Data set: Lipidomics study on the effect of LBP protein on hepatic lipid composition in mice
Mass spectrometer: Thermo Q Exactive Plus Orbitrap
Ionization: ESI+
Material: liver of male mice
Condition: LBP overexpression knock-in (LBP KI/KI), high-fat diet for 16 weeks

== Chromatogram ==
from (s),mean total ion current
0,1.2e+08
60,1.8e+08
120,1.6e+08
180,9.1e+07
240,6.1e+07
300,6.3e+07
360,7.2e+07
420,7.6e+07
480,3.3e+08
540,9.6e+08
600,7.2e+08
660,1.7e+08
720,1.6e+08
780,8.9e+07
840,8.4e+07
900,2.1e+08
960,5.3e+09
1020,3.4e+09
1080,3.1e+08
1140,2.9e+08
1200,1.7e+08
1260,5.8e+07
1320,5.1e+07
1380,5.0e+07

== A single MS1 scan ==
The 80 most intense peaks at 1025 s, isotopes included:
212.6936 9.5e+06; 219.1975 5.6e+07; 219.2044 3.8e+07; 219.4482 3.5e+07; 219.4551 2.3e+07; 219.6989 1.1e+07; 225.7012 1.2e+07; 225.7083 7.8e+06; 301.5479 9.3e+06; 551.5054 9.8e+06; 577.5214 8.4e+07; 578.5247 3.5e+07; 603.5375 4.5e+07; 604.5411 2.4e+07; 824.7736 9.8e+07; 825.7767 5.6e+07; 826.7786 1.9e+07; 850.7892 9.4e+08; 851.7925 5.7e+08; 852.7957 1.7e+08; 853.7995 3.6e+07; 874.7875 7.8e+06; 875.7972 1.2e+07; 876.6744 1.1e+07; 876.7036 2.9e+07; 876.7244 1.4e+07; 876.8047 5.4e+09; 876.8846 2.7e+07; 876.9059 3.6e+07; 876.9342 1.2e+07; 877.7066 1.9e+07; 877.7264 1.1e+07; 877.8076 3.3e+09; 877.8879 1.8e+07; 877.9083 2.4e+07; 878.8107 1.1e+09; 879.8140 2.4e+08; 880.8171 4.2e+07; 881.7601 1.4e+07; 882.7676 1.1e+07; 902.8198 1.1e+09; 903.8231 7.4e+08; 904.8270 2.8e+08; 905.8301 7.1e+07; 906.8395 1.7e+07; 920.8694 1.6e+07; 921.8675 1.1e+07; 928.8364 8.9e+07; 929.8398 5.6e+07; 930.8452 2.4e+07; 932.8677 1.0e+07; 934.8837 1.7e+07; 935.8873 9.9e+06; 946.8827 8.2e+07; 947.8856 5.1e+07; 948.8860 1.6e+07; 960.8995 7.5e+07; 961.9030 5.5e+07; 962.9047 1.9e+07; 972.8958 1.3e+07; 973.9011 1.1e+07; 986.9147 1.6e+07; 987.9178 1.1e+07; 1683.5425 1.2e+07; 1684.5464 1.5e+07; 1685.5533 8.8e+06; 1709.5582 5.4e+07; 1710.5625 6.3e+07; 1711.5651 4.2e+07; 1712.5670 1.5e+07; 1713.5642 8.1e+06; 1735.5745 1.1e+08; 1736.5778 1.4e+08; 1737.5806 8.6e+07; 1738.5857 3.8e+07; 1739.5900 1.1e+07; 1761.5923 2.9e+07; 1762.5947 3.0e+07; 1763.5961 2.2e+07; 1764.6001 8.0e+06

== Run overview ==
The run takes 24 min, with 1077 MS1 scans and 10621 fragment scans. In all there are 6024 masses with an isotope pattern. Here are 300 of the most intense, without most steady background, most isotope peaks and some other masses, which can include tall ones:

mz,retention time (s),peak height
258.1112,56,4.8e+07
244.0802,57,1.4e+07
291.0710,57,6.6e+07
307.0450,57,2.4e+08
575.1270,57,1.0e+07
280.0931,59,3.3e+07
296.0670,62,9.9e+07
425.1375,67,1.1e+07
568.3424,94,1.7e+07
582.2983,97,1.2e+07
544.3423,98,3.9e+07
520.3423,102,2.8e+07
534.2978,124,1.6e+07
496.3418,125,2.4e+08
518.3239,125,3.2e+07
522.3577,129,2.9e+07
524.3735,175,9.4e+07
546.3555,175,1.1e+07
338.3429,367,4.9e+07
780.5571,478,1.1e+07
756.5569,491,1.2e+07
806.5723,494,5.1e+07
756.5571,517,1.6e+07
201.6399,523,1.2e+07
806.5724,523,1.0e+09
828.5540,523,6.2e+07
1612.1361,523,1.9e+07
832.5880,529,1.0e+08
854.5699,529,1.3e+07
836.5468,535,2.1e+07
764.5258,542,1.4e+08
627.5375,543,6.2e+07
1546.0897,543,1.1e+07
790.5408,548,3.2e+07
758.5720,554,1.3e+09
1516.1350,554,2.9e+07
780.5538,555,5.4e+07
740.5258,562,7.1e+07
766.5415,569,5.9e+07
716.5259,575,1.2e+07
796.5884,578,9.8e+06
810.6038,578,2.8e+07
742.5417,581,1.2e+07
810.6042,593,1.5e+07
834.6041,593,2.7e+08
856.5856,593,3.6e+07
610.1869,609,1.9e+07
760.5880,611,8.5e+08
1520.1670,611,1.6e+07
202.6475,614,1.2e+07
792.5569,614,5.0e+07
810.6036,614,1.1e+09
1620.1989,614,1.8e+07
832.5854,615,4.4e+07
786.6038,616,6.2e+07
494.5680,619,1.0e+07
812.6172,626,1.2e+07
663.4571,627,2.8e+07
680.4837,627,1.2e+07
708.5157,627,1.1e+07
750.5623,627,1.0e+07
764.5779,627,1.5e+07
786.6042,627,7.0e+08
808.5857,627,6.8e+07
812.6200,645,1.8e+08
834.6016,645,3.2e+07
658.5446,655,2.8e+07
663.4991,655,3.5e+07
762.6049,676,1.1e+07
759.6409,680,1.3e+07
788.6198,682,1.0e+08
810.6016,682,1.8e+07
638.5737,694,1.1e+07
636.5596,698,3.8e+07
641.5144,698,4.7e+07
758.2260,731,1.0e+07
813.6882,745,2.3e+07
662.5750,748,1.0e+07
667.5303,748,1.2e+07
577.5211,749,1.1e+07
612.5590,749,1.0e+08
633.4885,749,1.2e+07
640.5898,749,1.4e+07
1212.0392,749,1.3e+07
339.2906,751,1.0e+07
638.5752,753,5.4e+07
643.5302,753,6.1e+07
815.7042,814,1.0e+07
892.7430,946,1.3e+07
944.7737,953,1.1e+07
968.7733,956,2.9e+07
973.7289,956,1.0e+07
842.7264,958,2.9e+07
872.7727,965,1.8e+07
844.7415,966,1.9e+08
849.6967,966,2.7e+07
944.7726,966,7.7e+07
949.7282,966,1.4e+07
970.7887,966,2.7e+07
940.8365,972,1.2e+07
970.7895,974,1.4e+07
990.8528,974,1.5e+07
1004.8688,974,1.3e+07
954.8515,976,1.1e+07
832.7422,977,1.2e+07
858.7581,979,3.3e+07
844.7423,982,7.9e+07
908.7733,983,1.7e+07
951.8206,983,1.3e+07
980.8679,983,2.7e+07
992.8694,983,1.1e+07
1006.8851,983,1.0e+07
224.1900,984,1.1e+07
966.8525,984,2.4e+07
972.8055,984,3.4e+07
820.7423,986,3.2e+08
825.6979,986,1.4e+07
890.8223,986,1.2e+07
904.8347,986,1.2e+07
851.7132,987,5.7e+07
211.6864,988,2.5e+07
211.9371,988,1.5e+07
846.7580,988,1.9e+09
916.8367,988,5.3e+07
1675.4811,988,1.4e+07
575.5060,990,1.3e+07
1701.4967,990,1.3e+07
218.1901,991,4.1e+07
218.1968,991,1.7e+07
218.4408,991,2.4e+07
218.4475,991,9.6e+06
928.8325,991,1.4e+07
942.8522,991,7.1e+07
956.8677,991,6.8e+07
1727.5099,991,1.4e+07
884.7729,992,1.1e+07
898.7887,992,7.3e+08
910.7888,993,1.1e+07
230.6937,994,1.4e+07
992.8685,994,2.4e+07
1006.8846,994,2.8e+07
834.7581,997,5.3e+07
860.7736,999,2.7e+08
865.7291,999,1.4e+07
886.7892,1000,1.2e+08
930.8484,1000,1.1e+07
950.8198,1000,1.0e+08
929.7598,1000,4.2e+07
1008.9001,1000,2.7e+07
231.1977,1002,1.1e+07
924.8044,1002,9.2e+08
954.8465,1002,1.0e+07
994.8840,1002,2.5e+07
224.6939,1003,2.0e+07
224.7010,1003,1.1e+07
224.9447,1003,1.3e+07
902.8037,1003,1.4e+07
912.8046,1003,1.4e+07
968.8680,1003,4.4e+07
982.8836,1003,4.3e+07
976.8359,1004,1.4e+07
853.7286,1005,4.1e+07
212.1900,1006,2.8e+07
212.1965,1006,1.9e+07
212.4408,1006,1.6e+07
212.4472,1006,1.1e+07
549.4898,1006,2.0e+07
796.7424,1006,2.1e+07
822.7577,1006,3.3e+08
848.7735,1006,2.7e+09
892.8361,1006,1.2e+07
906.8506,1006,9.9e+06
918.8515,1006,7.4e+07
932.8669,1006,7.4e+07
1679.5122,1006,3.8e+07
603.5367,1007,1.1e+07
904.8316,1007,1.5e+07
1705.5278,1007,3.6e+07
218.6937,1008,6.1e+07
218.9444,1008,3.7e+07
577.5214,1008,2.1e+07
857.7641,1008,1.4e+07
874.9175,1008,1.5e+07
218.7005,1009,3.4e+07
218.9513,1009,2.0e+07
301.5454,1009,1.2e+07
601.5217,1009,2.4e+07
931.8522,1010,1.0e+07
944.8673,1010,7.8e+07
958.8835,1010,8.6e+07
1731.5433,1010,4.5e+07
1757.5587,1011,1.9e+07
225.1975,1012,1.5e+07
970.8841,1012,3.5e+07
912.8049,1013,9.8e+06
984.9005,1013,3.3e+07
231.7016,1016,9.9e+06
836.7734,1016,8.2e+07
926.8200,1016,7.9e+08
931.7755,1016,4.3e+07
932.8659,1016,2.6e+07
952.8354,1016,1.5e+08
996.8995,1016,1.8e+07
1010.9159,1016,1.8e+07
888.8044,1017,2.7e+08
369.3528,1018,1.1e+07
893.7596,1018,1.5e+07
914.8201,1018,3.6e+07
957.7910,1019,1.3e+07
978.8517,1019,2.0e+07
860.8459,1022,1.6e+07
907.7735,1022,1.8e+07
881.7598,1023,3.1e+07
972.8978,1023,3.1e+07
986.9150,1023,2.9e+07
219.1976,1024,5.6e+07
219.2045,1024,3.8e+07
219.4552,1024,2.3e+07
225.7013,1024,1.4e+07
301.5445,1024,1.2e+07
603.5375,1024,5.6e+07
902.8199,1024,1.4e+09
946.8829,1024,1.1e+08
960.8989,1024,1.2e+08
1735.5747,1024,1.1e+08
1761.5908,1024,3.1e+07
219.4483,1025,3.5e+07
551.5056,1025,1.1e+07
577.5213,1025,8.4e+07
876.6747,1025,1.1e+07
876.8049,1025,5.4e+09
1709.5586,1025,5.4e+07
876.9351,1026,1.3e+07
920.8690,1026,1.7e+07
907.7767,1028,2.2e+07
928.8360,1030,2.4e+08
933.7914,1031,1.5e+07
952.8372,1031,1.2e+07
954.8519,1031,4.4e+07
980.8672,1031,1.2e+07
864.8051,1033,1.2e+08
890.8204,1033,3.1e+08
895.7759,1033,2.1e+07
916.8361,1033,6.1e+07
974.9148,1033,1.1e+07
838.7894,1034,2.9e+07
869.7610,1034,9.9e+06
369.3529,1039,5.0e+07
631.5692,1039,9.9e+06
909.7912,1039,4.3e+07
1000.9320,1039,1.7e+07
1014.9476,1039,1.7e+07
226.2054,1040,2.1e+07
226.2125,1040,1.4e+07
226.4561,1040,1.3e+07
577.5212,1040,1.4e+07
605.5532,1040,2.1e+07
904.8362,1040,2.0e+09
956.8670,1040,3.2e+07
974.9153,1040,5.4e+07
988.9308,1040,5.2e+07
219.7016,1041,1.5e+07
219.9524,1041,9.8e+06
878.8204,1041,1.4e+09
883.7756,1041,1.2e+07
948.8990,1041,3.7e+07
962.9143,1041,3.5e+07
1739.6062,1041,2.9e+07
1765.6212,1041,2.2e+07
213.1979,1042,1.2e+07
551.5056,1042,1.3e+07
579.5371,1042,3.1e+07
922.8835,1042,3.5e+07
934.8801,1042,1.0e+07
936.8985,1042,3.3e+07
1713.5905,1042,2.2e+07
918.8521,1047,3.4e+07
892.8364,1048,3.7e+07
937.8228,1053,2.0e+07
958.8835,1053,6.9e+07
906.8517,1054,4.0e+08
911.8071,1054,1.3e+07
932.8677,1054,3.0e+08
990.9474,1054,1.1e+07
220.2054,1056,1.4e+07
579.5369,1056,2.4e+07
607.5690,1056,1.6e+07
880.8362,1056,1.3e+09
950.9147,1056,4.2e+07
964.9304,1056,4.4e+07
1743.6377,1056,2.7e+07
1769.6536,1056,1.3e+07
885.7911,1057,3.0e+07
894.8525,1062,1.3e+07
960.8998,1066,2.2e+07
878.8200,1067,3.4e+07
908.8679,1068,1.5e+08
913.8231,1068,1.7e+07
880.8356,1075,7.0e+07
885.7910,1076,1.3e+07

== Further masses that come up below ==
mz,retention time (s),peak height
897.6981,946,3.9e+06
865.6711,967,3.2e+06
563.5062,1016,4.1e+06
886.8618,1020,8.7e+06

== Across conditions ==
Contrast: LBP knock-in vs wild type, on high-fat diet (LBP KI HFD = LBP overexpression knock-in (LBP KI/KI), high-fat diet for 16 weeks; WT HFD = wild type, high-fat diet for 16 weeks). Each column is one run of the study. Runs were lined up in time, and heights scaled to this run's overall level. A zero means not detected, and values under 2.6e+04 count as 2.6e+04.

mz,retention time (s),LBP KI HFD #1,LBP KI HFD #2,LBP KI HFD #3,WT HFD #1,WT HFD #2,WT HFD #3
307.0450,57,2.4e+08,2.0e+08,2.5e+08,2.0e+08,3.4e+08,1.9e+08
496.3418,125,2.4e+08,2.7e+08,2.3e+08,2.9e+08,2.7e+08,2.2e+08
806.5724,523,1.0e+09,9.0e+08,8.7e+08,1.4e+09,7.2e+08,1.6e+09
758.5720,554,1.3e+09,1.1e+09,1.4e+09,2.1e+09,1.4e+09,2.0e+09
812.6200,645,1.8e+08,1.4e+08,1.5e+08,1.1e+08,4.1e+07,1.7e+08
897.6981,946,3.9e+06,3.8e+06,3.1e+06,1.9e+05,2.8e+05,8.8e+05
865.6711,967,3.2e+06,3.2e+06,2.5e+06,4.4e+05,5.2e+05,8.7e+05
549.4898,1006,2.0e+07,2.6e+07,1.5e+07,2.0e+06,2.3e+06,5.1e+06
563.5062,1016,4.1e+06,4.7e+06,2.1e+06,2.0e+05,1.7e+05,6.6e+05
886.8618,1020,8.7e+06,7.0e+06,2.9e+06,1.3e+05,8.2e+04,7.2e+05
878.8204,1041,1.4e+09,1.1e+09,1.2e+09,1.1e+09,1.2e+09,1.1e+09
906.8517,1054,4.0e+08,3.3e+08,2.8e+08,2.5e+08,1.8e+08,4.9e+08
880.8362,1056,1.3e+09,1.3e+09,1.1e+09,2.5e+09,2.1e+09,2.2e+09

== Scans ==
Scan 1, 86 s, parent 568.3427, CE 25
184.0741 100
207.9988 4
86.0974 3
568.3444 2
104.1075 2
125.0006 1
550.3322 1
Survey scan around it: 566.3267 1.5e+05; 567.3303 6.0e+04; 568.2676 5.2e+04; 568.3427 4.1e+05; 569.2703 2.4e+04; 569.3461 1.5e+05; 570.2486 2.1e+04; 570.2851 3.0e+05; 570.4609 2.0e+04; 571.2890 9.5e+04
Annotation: Neutral losses: H2O (water) to 550.3322. Marker ions: 184.0741 phosphocholine head group, 104.1075 choline. [M+H]+ of LPC 22:6, C30H50NO7P; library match, given at the level the spectrum supports. Class: lysophosphatidylcholine.

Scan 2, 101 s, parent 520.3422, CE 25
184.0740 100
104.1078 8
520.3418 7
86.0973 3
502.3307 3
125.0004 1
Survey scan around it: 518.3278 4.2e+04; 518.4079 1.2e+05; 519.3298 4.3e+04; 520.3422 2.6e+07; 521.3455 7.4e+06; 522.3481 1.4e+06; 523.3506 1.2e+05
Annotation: Assigned product ions: 184.0740 C5H15NO4P+, 104.1078 C5H14NO+. Lipid: LPC 18:2 (C26H50NO7P, [M+H]+).

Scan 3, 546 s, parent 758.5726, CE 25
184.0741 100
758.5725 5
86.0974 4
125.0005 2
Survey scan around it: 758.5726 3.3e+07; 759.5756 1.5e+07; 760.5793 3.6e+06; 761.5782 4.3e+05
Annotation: [M+H]+ of PC 34:2, C42H80NO8P.

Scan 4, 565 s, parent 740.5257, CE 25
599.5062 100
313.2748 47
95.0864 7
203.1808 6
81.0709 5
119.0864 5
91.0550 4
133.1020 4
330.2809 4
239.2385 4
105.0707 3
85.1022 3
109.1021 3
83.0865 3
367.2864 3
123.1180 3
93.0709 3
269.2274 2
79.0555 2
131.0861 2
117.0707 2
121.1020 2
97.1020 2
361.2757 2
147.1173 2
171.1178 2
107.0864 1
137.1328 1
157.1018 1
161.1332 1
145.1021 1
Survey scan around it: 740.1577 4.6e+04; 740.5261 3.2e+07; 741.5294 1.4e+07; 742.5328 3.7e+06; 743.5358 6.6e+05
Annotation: Assigned product ions: 599.5062 C39H67O4+, 203.1808 C15H23+, 95.0864 C7H11+, 81.0709 C6H9+. PE 36:4, C41H74NO8P, [M+H]+; phosphatidylethanolamine by its class-specific fragments.

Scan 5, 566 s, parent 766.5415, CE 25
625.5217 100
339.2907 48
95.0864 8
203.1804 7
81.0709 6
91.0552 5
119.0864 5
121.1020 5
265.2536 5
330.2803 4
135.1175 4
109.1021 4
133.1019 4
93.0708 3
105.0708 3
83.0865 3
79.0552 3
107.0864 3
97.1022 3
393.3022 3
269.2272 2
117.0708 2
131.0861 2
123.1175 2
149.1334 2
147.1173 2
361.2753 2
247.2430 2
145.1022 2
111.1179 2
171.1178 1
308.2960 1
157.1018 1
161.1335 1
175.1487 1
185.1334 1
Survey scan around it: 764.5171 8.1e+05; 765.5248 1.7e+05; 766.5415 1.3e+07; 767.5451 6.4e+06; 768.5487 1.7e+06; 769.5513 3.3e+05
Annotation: Peaks explained: 203.1804 C15H23+, 95.0864 C7H11+. Lipid: PE 38:5 (C43H76NO8P, [M+H]+).

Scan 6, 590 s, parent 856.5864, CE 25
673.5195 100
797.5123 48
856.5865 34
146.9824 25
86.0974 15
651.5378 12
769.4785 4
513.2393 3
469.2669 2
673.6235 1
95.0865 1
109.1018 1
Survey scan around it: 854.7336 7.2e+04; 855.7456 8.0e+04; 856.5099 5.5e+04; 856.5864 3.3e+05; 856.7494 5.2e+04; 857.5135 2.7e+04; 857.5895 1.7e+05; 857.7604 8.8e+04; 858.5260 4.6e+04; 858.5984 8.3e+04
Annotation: Fragments: 673.5195 C36H75NaO7P+, 146.9824 C2H5NaO4P+, 86.0974 C5H12N+. [M+Na]+ of PC 40:6, C48H84NO8P.

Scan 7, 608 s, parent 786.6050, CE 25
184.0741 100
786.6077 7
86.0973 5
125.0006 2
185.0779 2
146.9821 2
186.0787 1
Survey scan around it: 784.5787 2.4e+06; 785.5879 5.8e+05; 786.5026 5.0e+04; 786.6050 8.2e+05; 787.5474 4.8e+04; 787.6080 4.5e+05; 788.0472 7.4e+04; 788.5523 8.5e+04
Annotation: [M+H]+ of PC 36:2, C44H84NO8P (rule-based lipid annotation).

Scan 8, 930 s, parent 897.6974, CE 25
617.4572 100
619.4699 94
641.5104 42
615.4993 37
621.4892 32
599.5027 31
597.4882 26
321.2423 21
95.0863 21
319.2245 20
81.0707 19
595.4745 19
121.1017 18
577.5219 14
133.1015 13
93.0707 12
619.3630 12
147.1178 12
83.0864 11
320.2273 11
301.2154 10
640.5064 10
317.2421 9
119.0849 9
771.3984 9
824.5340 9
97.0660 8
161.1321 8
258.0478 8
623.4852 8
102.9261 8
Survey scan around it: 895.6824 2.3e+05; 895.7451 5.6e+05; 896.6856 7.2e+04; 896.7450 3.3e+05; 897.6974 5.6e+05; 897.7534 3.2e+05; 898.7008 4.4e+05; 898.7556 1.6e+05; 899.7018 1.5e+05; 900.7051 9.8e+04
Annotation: Likely formula C57H94O6 ([M+Na]+, ion C57H94NaO6+). Class: Glycerolipids. A better scan would help confirm this.

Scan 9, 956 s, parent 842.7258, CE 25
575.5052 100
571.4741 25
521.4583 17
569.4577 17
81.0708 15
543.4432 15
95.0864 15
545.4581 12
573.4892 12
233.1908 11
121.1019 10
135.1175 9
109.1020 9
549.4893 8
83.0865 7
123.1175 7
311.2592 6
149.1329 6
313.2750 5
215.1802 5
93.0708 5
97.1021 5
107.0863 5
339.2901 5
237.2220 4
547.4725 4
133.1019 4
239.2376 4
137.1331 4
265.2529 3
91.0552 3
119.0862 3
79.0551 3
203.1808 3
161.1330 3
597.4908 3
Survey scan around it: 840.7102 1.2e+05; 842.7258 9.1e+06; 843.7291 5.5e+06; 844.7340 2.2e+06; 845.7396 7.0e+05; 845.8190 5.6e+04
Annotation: [M+NH4]+ of TG 50:5, C53H92O6 (rule-based lipid annotation).

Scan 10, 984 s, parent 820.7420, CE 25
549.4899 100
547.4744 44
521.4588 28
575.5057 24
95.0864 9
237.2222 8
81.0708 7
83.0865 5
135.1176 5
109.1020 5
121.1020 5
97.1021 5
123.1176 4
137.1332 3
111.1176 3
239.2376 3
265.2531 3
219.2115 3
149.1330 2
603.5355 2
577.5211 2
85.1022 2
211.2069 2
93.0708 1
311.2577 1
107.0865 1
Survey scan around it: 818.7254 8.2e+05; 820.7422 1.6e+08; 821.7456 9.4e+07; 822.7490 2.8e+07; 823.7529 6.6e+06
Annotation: triacylglycerol; TG 48:2; C51H94O6; [M+NH4]+.

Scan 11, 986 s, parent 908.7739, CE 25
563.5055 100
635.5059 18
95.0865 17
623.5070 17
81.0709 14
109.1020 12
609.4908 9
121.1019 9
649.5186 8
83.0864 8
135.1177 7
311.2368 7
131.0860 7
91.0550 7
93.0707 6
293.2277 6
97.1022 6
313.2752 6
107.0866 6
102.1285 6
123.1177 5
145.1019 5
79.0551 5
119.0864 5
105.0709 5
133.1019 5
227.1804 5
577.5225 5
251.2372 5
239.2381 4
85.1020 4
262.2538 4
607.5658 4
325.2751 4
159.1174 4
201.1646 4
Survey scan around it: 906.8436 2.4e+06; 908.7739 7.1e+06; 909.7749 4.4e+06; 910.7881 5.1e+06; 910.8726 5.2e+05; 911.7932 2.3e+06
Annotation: [M+NH4]+ of TG 55:7, C58H98O6 (rule-based lipid annotation).

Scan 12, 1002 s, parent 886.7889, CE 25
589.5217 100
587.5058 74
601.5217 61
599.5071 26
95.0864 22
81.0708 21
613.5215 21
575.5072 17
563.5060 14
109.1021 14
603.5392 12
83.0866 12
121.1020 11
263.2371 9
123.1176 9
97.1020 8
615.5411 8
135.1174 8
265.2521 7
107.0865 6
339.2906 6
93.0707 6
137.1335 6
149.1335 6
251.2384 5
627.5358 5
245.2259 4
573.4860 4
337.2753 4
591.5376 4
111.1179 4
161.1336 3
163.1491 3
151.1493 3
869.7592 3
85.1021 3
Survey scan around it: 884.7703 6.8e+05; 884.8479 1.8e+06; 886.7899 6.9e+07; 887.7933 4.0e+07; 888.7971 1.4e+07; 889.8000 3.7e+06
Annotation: Lipid: TG 53:4 (C56H100O6, [M+NH4]+).

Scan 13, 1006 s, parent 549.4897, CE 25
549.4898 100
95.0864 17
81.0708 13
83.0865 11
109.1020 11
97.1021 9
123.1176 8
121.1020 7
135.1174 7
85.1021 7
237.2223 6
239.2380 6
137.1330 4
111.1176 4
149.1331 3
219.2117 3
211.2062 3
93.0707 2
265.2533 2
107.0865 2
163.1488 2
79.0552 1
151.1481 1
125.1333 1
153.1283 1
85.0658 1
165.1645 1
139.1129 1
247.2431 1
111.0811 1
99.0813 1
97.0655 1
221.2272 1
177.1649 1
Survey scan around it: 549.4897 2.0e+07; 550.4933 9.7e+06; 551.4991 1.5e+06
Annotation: Likely formula C35H66O5 ([M+H-H2O]+, ion C35H65O4+). Class: Glycerolipids.

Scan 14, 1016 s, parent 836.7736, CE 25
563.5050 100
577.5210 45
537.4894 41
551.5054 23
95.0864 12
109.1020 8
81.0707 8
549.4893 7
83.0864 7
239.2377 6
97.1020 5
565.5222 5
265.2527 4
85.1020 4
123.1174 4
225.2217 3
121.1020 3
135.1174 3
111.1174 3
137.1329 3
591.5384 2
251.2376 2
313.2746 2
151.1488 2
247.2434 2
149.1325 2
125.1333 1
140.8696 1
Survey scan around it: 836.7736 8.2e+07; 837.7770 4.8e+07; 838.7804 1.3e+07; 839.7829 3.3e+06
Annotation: triacylglycerol; TG 49:1; C52H98O6; [M+NH4]+.

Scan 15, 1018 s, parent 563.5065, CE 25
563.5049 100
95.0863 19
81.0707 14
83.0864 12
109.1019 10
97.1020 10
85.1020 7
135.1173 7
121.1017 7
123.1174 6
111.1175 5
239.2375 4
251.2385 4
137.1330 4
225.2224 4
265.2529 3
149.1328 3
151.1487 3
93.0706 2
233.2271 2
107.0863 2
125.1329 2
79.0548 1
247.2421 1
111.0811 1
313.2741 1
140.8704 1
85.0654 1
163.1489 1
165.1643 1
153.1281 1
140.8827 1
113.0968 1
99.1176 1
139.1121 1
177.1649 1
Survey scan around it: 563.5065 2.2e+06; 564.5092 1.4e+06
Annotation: Assigned ions: 95.0863 C7H11+, 81.0707 C6H9+. Likely formula C36H68O5 ([M+H-H2O]+, ion C36H67O4+). Class: Glycerolipids.

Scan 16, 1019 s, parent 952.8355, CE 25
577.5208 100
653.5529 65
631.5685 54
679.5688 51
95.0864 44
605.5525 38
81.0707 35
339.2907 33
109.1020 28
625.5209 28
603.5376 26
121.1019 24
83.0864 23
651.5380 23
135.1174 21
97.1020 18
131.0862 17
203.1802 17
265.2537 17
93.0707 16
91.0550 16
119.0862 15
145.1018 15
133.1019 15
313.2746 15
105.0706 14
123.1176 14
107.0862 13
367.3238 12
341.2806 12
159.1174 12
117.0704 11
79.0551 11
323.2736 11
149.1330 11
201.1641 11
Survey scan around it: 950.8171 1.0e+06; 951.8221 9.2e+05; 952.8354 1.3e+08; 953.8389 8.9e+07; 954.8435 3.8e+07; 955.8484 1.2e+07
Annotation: Level 3: TG 58:6 | C61H106O6 | [M+NH4]+.

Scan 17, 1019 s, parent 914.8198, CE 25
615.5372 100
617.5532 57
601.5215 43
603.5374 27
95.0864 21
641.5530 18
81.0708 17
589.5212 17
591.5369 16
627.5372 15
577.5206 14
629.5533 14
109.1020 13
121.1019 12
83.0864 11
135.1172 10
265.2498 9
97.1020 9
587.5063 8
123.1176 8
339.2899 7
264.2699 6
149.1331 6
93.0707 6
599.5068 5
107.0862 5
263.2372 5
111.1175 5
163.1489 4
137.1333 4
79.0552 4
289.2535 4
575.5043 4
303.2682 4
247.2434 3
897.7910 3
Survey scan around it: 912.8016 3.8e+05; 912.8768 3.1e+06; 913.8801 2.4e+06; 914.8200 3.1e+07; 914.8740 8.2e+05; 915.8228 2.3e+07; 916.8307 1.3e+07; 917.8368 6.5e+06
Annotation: Peaks explained: 617.5532 C40H73O4+, 603.5374 C39H71O4+, 95.0864 C7H11+. Level 3: TG 55:4 | C58H104O6 | [M+NH4]+.

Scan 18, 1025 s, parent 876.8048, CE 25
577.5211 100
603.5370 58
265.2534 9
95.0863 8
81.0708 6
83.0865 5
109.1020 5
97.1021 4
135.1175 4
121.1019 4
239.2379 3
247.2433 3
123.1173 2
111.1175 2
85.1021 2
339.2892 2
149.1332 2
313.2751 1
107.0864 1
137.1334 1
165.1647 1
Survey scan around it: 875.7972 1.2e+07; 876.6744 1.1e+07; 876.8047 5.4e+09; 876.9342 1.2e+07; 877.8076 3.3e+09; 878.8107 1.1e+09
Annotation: Level 3: TG 52:2 | C55H102O6 | [M+NH4]+.

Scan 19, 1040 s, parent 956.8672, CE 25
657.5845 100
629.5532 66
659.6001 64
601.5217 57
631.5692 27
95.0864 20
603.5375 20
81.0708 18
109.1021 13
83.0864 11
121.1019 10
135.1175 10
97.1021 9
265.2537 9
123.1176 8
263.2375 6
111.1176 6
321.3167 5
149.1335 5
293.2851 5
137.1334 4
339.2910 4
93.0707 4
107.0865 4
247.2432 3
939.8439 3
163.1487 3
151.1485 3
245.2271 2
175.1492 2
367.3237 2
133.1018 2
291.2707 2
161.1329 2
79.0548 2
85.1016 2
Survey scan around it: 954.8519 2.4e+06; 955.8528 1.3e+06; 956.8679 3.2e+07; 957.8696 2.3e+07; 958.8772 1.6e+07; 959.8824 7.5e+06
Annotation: Peaks explained: 631.5692 C41H75O4+, 629.5532 C41H73O4+, 601.5217 C39H69O4+, 95.0864 C7H11+. Level 3: TG 58:4 | C61H110O6 | [M+NH4]+. Sum composition; the individual chains are not resolved.

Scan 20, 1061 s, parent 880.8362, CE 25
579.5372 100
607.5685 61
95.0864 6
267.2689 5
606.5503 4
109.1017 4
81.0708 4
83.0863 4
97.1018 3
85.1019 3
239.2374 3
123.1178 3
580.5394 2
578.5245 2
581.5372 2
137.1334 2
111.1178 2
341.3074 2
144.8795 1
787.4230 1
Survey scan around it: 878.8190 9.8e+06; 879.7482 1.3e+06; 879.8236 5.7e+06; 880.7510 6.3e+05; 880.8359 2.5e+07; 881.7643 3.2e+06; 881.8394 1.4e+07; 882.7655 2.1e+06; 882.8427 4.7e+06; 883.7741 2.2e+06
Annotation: Level 3: TG 52:0 | C55H106O6 | [M+NH4]+.

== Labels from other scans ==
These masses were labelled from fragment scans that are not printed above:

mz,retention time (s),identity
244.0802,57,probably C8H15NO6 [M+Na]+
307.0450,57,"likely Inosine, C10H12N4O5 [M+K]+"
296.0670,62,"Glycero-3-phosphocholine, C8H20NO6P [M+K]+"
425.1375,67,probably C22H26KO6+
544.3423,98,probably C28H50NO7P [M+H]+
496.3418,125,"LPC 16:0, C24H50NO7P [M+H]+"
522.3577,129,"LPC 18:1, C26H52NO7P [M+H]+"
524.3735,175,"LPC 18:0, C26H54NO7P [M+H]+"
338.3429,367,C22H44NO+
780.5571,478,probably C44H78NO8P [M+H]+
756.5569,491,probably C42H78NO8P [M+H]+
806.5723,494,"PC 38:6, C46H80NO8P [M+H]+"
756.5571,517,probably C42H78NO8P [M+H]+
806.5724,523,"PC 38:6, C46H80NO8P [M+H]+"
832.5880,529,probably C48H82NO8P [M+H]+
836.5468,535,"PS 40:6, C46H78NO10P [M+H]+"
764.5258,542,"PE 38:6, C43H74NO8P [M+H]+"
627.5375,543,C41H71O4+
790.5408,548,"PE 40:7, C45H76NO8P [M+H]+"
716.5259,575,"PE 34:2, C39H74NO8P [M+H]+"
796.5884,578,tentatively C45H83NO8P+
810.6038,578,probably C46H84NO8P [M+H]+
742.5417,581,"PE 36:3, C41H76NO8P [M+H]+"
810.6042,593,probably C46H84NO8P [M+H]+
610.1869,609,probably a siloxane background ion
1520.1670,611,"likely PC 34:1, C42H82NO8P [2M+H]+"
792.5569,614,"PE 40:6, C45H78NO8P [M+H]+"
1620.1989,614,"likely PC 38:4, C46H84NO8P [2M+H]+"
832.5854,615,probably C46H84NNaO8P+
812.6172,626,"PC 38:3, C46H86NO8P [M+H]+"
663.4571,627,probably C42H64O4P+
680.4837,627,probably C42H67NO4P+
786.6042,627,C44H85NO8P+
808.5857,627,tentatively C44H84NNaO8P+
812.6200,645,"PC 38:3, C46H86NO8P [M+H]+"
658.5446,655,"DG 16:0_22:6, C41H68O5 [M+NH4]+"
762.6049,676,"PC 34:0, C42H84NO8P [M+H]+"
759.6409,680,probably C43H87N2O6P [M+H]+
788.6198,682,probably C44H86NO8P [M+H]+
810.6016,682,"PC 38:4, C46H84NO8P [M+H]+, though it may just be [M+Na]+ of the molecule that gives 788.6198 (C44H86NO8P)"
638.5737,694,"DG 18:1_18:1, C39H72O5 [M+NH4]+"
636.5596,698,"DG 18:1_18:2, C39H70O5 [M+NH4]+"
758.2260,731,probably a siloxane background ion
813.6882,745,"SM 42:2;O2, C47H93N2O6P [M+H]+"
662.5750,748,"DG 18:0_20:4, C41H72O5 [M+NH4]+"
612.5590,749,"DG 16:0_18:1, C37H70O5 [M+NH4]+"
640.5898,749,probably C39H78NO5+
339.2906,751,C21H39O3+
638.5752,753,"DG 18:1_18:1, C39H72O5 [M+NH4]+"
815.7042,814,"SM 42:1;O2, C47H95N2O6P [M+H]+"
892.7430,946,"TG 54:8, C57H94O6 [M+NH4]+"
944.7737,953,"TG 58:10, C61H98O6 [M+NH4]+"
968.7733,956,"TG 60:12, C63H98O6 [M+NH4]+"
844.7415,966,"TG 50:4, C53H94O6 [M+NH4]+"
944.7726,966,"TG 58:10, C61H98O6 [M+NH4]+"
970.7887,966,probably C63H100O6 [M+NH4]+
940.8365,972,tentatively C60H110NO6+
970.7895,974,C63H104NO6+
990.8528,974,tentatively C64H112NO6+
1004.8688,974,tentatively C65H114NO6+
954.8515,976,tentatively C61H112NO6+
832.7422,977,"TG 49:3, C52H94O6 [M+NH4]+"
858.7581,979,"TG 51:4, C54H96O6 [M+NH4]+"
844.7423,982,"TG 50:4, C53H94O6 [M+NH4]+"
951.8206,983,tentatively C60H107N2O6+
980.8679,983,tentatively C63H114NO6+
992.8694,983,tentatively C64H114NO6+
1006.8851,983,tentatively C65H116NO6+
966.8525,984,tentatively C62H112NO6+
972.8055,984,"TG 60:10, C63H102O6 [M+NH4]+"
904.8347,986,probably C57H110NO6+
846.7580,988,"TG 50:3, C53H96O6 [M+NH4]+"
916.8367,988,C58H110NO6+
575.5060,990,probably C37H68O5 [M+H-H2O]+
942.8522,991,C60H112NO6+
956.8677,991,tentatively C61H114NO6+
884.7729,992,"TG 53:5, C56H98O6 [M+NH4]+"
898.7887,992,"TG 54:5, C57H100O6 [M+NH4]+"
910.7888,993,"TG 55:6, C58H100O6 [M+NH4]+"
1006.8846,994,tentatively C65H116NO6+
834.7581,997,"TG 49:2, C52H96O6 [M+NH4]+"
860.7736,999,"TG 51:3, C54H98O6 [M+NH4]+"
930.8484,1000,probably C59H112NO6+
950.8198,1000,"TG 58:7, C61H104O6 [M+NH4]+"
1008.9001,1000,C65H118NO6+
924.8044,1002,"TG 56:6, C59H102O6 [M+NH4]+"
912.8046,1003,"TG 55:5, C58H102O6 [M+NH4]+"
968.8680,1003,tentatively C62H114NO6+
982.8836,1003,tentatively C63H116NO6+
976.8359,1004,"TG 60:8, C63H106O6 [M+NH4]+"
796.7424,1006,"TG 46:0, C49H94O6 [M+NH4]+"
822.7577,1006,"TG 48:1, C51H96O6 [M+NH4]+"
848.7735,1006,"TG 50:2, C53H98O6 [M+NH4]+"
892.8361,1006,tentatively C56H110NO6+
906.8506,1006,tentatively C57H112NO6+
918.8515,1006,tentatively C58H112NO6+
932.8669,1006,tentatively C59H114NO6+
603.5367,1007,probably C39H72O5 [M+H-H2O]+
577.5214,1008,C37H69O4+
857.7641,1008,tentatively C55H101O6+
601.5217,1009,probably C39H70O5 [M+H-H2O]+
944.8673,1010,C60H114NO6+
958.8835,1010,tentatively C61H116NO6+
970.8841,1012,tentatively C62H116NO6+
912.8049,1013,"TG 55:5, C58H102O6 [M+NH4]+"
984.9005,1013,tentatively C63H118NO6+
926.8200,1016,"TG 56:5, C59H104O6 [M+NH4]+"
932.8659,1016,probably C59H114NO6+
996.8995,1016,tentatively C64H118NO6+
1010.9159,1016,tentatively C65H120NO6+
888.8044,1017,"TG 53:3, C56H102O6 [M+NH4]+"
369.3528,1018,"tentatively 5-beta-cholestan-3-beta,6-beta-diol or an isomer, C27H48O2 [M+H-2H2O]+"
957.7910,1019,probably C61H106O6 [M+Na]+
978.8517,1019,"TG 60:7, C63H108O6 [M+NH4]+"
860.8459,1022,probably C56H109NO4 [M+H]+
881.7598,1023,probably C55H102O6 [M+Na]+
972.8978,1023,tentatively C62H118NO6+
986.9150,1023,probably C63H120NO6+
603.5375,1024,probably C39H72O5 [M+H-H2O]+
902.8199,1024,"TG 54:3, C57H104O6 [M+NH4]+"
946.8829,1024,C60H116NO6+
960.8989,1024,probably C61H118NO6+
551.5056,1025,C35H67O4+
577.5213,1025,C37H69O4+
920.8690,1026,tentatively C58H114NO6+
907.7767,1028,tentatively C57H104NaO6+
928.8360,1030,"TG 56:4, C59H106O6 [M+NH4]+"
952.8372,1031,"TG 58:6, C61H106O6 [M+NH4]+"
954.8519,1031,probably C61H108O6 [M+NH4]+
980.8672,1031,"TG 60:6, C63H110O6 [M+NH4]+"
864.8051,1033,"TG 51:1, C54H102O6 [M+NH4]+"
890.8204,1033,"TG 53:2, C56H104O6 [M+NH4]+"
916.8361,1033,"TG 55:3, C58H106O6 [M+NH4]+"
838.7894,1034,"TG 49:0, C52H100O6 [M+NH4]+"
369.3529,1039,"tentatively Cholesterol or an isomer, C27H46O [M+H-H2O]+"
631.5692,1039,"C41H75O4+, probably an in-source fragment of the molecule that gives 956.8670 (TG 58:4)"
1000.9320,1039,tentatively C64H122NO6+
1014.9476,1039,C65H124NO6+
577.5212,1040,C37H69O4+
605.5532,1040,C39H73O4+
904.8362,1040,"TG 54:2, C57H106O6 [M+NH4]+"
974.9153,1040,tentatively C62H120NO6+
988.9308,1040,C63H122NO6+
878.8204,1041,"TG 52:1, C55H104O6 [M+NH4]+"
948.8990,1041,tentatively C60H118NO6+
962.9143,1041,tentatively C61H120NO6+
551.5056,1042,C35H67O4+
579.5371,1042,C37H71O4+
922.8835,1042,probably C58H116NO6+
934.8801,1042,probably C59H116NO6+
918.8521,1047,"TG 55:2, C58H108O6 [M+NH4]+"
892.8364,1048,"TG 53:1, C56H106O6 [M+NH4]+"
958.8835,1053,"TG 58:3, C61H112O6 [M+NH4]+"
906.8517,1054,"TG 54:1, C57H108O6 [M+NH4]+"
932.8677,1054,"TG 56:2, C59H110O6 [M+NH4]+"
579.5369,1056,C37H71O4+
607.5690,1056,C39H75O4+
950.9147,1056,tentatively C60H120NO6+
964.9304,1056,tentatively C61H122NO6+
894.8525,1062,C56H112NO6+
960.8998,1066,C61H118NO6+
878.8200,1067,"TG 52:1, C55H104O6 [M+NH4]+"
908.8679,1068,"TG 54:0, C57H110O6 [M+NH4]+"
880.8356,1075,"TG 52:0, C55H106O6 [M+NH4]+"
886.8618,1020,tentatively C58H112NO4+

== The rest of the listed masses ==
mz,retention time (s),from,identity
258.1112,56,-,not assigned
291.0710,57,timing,probably [M+Na]+ of the molecule that gives 307.0450 (likely Inosine)
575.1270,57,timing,probably [2M+K]+ of the molecule that gives 307.0450 (likely Inosine)
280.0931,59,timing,probably [M+Na]+ of the molecule that gives 296.0670 (Glycero-3-phosphocholine)
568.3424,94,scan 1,"putatively LPC 22:6, C30H50NO7P [M+H]+"
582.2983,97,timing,probably [M+K]+ of the molecule that gives 544.3423 (C28H50NO7P)
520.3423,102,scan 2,"LPC 18:2, C26H50NO7P [M+H]+"
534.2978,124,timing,probably [M+K]+ of the molecule that gives 496.3418 (LPC 16:0)
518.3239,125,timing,probably [M+Na]+ of the molecule that gives 496.3418 (LPC 16:0)
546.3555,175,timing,probably [M+Na]+ of the molecule that gives 524.3735 (LPC 18:0)
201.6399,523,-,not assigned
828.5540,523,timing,probably [M+Na]+ of the molecule that gives 806.5724 (PC 38:6)
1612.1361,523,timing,probably [2M+H]+ of the molecule that gives 806.5724 (PC 38:6)
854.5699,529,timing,probably [M+Na]+ of the molecule that gives 832.5880 (C48H82NO8P)
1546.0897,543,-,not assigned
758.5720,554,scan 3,"PC 34:2, C42H80NO8P [M+H]+"
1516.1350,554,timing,probably [2M+H]+ of the molecule that gives 758.5720 (PC 34:2)
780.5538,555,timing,probably [M+Na]+ of the molecule that gives 758.5720 (PC 34:2)
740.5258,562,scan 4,"PE 36:4, C41H74NO8P [M+H]+"
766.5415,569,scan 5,"PE 38:5, C43H76NO8P [M+H]+"
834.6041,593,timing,probably [M+H]+ of the molecule that gives 856.5856 (PC 40:6)
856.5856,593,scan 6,"PC 40:6, C48H84NO8P [M+Na]+"
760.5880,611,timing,probably [M+H]+ of the molecule that gives 1520.1670 (likely PC 34:1)
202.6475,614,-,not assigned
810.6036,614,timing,probably [M+H]+ of the molecule that gives 1620.1989 (likely PC 38:4)
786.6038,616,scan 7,"PC 36:2, C44H84NO8P [M+H]+"
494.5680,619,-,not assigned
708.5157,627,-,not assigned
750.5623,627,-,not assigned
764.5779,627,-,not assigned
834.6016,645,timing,probably [M+Na]+ of the molecule that gives 812.6200 (PC 38:3)
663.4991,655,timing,probably [M+Na]+ of the molecule that gives 658.5446 (DG 16:0_22:6)
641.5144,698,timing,probably [M+Na]+ of the molecule that gives 636.5596 (DG 18:1_18:2)
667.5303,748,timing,probably [M+Na]+ of the molecule that gives 662.5750 (DG 18:0_20:4)
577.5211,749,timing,probably [M+H-H2O]+ of the molecule that gives 612.5590 (DG 16:0_18:1)
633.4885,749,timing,probably [M+K]+ of the molecule that gives 612.5590 (DG 16:0_18:1)
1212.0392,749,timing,probably [2M+Na]+ of the molecule that gives 612.5590 (DG 16:0_18:1)
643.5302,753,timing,probably [M+Na]+ of the molecule that gives 638.5752 (DG 18:1_18:1)
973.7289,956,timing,probably [M+Na]+ of the molecule that gives 968.7733 (TG 60:12)
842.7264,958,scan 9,"TG 50:5, C53H92O6 [M+NH4]+"
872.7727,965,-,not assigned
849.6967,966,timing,probably [M+Na]+ of the molecule that gives 844.7415 (TG 50:4)
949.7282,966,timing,probably [M+Na]+ of the molecule that gives 944.7726 (TG 58:10)
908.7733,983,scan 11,"TG 55:7, C58H98O6 [M+NH4]+"
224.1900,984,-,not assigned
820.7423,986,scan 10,"TG 48:2, C51H94O6 [M+NH4]+"
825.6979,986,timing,probably [M+Na]+ of the molecule that gives 820.7423 (TG 48:2)
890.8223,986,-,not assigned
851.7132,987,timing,probably [M+Na]+ of the molecule that gives 846.7580 (TG 50:3)
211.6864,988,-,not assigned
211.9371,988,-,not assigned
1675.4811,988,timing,probably [2M+NH4]+ of the molecule that gives 846.7580 (TG 50:3)
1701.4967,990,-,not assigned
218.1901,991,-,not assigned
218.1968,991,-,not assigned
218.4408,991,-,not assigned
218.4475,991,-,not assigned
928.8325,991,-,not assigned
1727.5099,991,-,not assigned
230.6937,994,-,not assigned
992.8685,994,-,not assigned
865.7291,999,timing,probably [M+Na]+ of the molecule that gives 860.7736 (TG 51:3)
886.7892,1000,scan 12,"TG 53:4, C56H100O6 [M+NH4]+"
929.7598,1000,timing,probably [M+Na]+ of the molecule that gives 924.8044 (TG 56:6)
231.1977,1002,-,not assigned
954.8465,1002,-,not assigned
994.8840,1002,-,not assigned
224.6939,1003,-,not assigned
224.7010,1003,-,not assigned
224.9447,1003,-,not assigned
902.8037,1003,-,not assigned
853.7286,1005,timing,probably [M+Na]+ of the molecule that gives 848.7735 (TG 50:2)
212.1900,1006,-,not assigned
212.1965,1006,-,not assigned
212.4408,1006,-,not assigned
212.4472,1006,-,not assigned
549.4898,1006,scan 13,probably C35H66O5 [M+H-H2O]+
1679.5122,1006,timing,probably [2M+NH4]+ of the molecule that gives 848.7735 (TG 50:2)
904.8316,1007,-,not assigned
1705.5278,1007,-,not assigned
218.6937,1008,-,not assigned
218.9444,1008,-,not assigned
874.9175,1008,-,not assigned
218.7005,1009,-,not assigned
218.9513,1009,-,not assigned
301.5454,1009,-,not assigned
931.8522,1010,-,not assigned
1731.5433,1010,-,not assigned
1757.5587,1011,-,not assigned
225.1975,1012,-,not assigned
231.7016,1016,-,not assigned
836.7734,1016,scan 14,"TG 49:1, C52H98O6 [M+NH4]+"
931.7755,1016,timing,probably [M+Na]+ of the molecule that gives 926.8200 (TG 56:5)
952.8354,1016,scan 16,"TG 58:6, C61H106O6 [M+NH4]+"
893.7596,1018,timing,probably [M+Na]+ of the molecule that gives 888.8044 (TG 53:3)
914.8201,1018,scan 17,"TG 55:4, C58H104O6 [M+NH4]+"
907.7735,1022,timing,probably [M+Na]+ of the molecule that gives 902.8199 (TG 54:3)
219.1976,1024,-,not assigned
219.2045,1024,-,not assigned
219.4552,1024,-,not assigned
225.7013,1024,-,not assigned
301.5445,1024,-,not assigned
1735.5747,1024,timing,probably [2M+NH4]+ of the molecule that gives 876.8049 (TG 52:2)
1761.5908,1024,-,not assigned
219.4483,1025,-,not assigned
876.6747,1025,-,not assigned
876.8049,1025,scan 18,"TG 52:2, C55H102O6 [M+NH4]+"
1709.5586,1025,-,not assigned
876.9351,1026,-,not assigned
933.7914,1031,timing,probably [M+Na]+ of the molecule that gives 928.8360 (TG 56:4)
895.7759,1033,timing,probably [M+Na]+ of the molecule that gives 890.8204 (TG 53:2)
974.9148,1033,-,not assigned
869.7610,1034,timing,probably [M+Na]+ of the molecule that gives 864.8051 (TG 51:1)
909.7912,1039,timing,probably [M+Na]+ of the molecule that gives 904.8362 (TG 54:2)
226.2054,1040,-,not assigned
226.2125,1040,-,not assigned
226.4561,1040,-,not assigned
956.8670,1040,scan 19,"TG 58:4, C61H110O6 [M+NH4]+"
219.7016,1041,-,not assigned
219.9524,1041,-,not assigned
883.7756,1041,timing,probably [M+Na]+ of the molecule that gives 878.8204 (TG 52:1)
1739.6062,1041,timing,probably [2M+NH4]+ of the molecule that gives 878.8204 (TG 52:1)
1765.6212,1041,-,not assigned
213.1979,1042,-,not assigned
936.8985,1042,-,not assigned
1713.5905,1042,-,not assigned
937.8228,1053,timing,probably [M+Na]+ of the molecule that gives 932.8677 (TG 56:2)
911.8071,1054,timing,probably [M+Na]+ of the molecule that gives 906.8517 (TG 54:1)
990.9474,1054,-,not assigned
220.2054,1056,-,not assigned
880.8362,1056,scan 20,"TG 52:0, C55H106O6 [M+NH4]+"
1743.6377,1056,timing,probably [2M+NH4]+ of the molecule that gives 880.8362 (TG 52:0)
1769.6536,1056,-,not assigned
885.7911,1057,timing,probably [M+Na]+ of the molecule that gives 880.8362 (TG 52:0)
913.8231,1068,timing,probably [M+Na]+ of the molecule that gives 908.8679 (TG 54:0)
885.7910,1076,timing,probably [M+Na]+ of the molecule that gives 880.8356 (TG 52:0)
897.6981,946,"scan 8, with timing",probably [M+Na]+ of the molecule that gives 892.7430 (TG 54:8)
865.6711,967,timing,probably [M+K]+ of the molecule that gives 844.7415 (TG 50:4)
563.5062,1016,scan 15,probably C36H68O5 [M+H-H2O]+

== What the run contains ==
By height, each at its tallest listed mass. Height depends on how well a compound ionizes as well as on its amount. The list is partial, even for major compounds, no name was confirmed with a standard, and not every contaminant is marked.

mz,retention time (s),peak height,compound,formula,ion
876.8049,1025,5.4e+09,TG 52:2,C55H102O6,[M+NH4]+
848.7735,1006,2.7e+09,TG 50:2,C53H98O6,[M+NH4]+
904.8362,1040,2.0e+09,TG 54:2,C57H106O6,[M+NH4]+
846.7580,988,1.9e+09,TG 50:3,C53H96O6,[M+NH4]+
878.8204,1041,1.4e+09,TG 52:1,C55H104O6,[M+NH4]+
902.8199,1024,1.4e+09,TG 54:3,C57H104O6,[M+NH4]+
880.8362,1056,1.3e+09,TG 52:0,C55H106O6,[M+NH4]+
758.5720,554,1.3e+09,PC 34:2,C42H80NO8P,[M+H]+
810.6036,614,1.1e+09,likely PC 38:4,C46H84NO8P,probably [M+H]+
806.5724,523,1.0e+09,PC 38:6,C46H80NO8P,[M+H]+
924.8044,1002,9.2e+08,TG 56:6,C59H102O6,[M+NH4]+
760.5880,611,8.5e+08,likely PC 34:1,C42H82NO8P,probably [M+H]+
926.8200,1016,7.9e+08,TG 56:5,C59H104O6,[M+NH4]+
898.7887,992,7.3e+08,TG 54:5,C57H100O6,[M+NH4]+
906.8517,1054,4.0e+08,TG 54:1,C57H108O6,[M+NH4]+
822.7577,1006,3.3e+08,TG 48:1,C51H96O6,[M+NH4]+
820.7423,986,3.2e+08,TG 48:2,C51H94O6,[M+NH4]+
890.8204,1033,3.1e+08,TG 53:2,C56H104O6,[M+NH4]+
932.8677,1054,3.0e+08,TG 56:2,C59H110O6,[M+NH4]+
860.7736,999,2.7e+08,TG 51:3,C54H98O6,[M+NH4]+
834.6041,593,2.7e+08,PC 40:6,C48H84NO8P,probably [M+H]+
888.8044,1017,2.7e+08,TG 53:3,C56H102O6,[M+NH4]+
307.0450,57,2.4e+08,likely Inosine,C10H12N4O5,[M+K]+
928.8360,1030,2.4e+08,TG 56:4,C59H106O6,[M+NH4]+
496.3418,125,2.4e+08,LPC 16:0,C24H50NO7P,[M+H]+
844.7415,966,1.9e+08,TG 50:4,C53H94O6,[M+NH4]+
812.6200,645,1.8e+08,PC 38:3,C46H86NO8P,[M+H]+
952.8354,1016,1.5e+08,TG 58:6,C61H106O6,[M+NH4]+
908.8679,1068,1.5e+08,TG 54:0,C57H110O6,[M+NH4]+
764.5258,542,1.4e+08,PE 38:6,C43H74NO8P,[M+H]+
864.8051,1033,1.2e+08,TG 51:1,C54H102O6,[M+NH4]+
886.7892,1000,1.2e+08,TG 53:4,C56H100O6,[M+NH4]+
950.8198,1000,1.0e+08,TG 58:7,C61H104O6,[M+NH4]+
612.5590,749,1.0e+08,DG 16:0_18:1,C37H70O5,[M+NH4]+
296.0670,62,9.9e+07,Glycero-3-phosphocholine,C8H20NO6P,[M+K]+
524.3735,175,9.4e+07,LPC 18:0,C26H54NO7P,[M+H]+
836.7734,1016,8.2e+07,TG 49:1,C52H98O6,[M+NH4]+
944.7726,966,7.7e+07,TG 58:10,C61H98O6,[M+NH4]+
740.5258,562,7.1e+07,PE 36:4,C41H74NO8P,[M+H]+
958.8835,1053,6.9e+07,TG 58:3,C61H112O6,[M+NH4]+
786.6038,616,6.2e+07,PC 36:2,C44H84NO8P,[M+H]+
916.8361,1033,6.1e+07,TG 55:3,C58H106O6,[M+NH4]+
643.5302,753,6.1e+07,DG 18:1_18:1,C39H72O5,probably [M+Na]+
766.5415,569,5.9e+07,PE 38:5,C43H76NO8P,[M+H]+
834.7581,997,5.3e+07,TG 49:2,C52H96O6,[M+NH4]+
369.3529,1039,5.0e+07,tentatively Cholesterol or an isomer,C27H46O,[M+H-H2O]+
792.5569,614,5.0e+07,PE 40:6,C45H78NO8P,[M+H]+
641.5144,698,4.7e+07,DG 18:1_18:2,C39H70O5,probably [M+Na]+
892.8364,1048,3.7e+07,TG 53:1,C56H106O6,[M+NH4]+
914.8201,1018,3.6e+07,TG 55:4,C58H104O6,[M+NH4]+
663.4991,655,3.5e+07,DG 16:0_22:6,C41H68O5,probably [M+Na]+
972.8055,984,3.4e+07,TG 60:10,C63H102O6,[M+NH4]+
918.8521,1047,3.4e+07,TG 55:2,C58H108O6,[M+NH4]+
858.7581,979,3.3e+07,TG 51:4,C54H96O6,[M+NH4]+
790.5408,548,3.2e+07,PE 40:7,C45H76NO8P,[M+H]+
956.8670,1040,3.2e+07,TG 58:4,C61H110O6,[M+NH4]+
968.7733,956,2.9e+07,TG 60:12,C63H98O6,[M+NH4]+
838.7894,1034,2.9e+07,TG 49:0,C52H100O6,[M+NH4]+
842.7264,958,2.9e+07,TG 50:5,C53H92O6,[M+NH4]+
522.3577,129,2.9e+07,LPC 18:1,C26H52NO7P,[M+H]+
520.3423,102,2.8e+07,LPC 18:2,C26H50NO7P,[M+H]+
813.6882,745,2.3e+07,SM 42:2;O2,C47H93N2O6P,[M+H]+
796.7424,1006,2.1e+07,TG 46:0,C49H94O6,[M+NH4]+
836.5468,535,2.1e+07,PS 40:6,C46H78NO10P,[M+H]+
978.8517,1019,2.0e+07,TG 60:7,C63H108O6,[M+NH4]+
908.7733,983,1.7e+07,TG 55:7,C58H98O6,[M+NH4]+
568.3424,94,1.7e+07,putatively LPC 22:6,C30H50NO7P,[M+H]+

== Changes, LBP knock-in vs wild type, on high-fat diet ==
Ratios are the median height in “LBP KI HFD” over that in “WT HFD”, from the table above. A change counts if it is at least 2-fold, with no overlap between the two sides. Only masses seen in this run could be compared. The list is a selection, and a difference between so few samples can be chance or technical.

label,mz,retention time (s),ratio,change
tentatively C58H112NO4+,886.8618,1020,54,more in LBP KI HFD
probably C36H68O5 [M+H-H2O]+,563.5062,1016,20,more in LBP KI HFD
probably [M+Na]+ of the molecule that gives 892.7430 (TG 54:8),897.6981,946,14,more in LBP KI HFD
probably C35H66O5 [M+H-H2O]+,549.4898,1006,8.7,more in LBP KI HFD
probably [M+K]+ of the molecule that gives 844.7415 (TG 50:4),865.6711,967,6.2,more in LBP KI HFD
"PC 38:3, C46H86NO8P [M+H]+",812.6200,645,1.4,not clearly different
"TG 54:1, C57H108O6 [M+NH4]+",906.8517,1054,1.3,not clearly different
"likely Inosine, C10H12N4O5 [M+K]+",307.0450,57,1.2,not clearly different
"TG 52:1, C55H104O6 [M+NH4]+",878.8204,1041,1.1,not clearly different
"LPC 16:0, C24H50NO7P [M+H]+",496.3418,125,0.89,not clearly different
"PC 34:2, C42H80NO8P [M+H]+",758.5720,554,0.65,not clearly different
"PC 38:6, C46H80NO8P [M+H]+",806.5724,523,0.64,not clearly different
"TG 52:0, C55H106O6 [M+NH4]+",880.8362,1056,0.59,not clearly different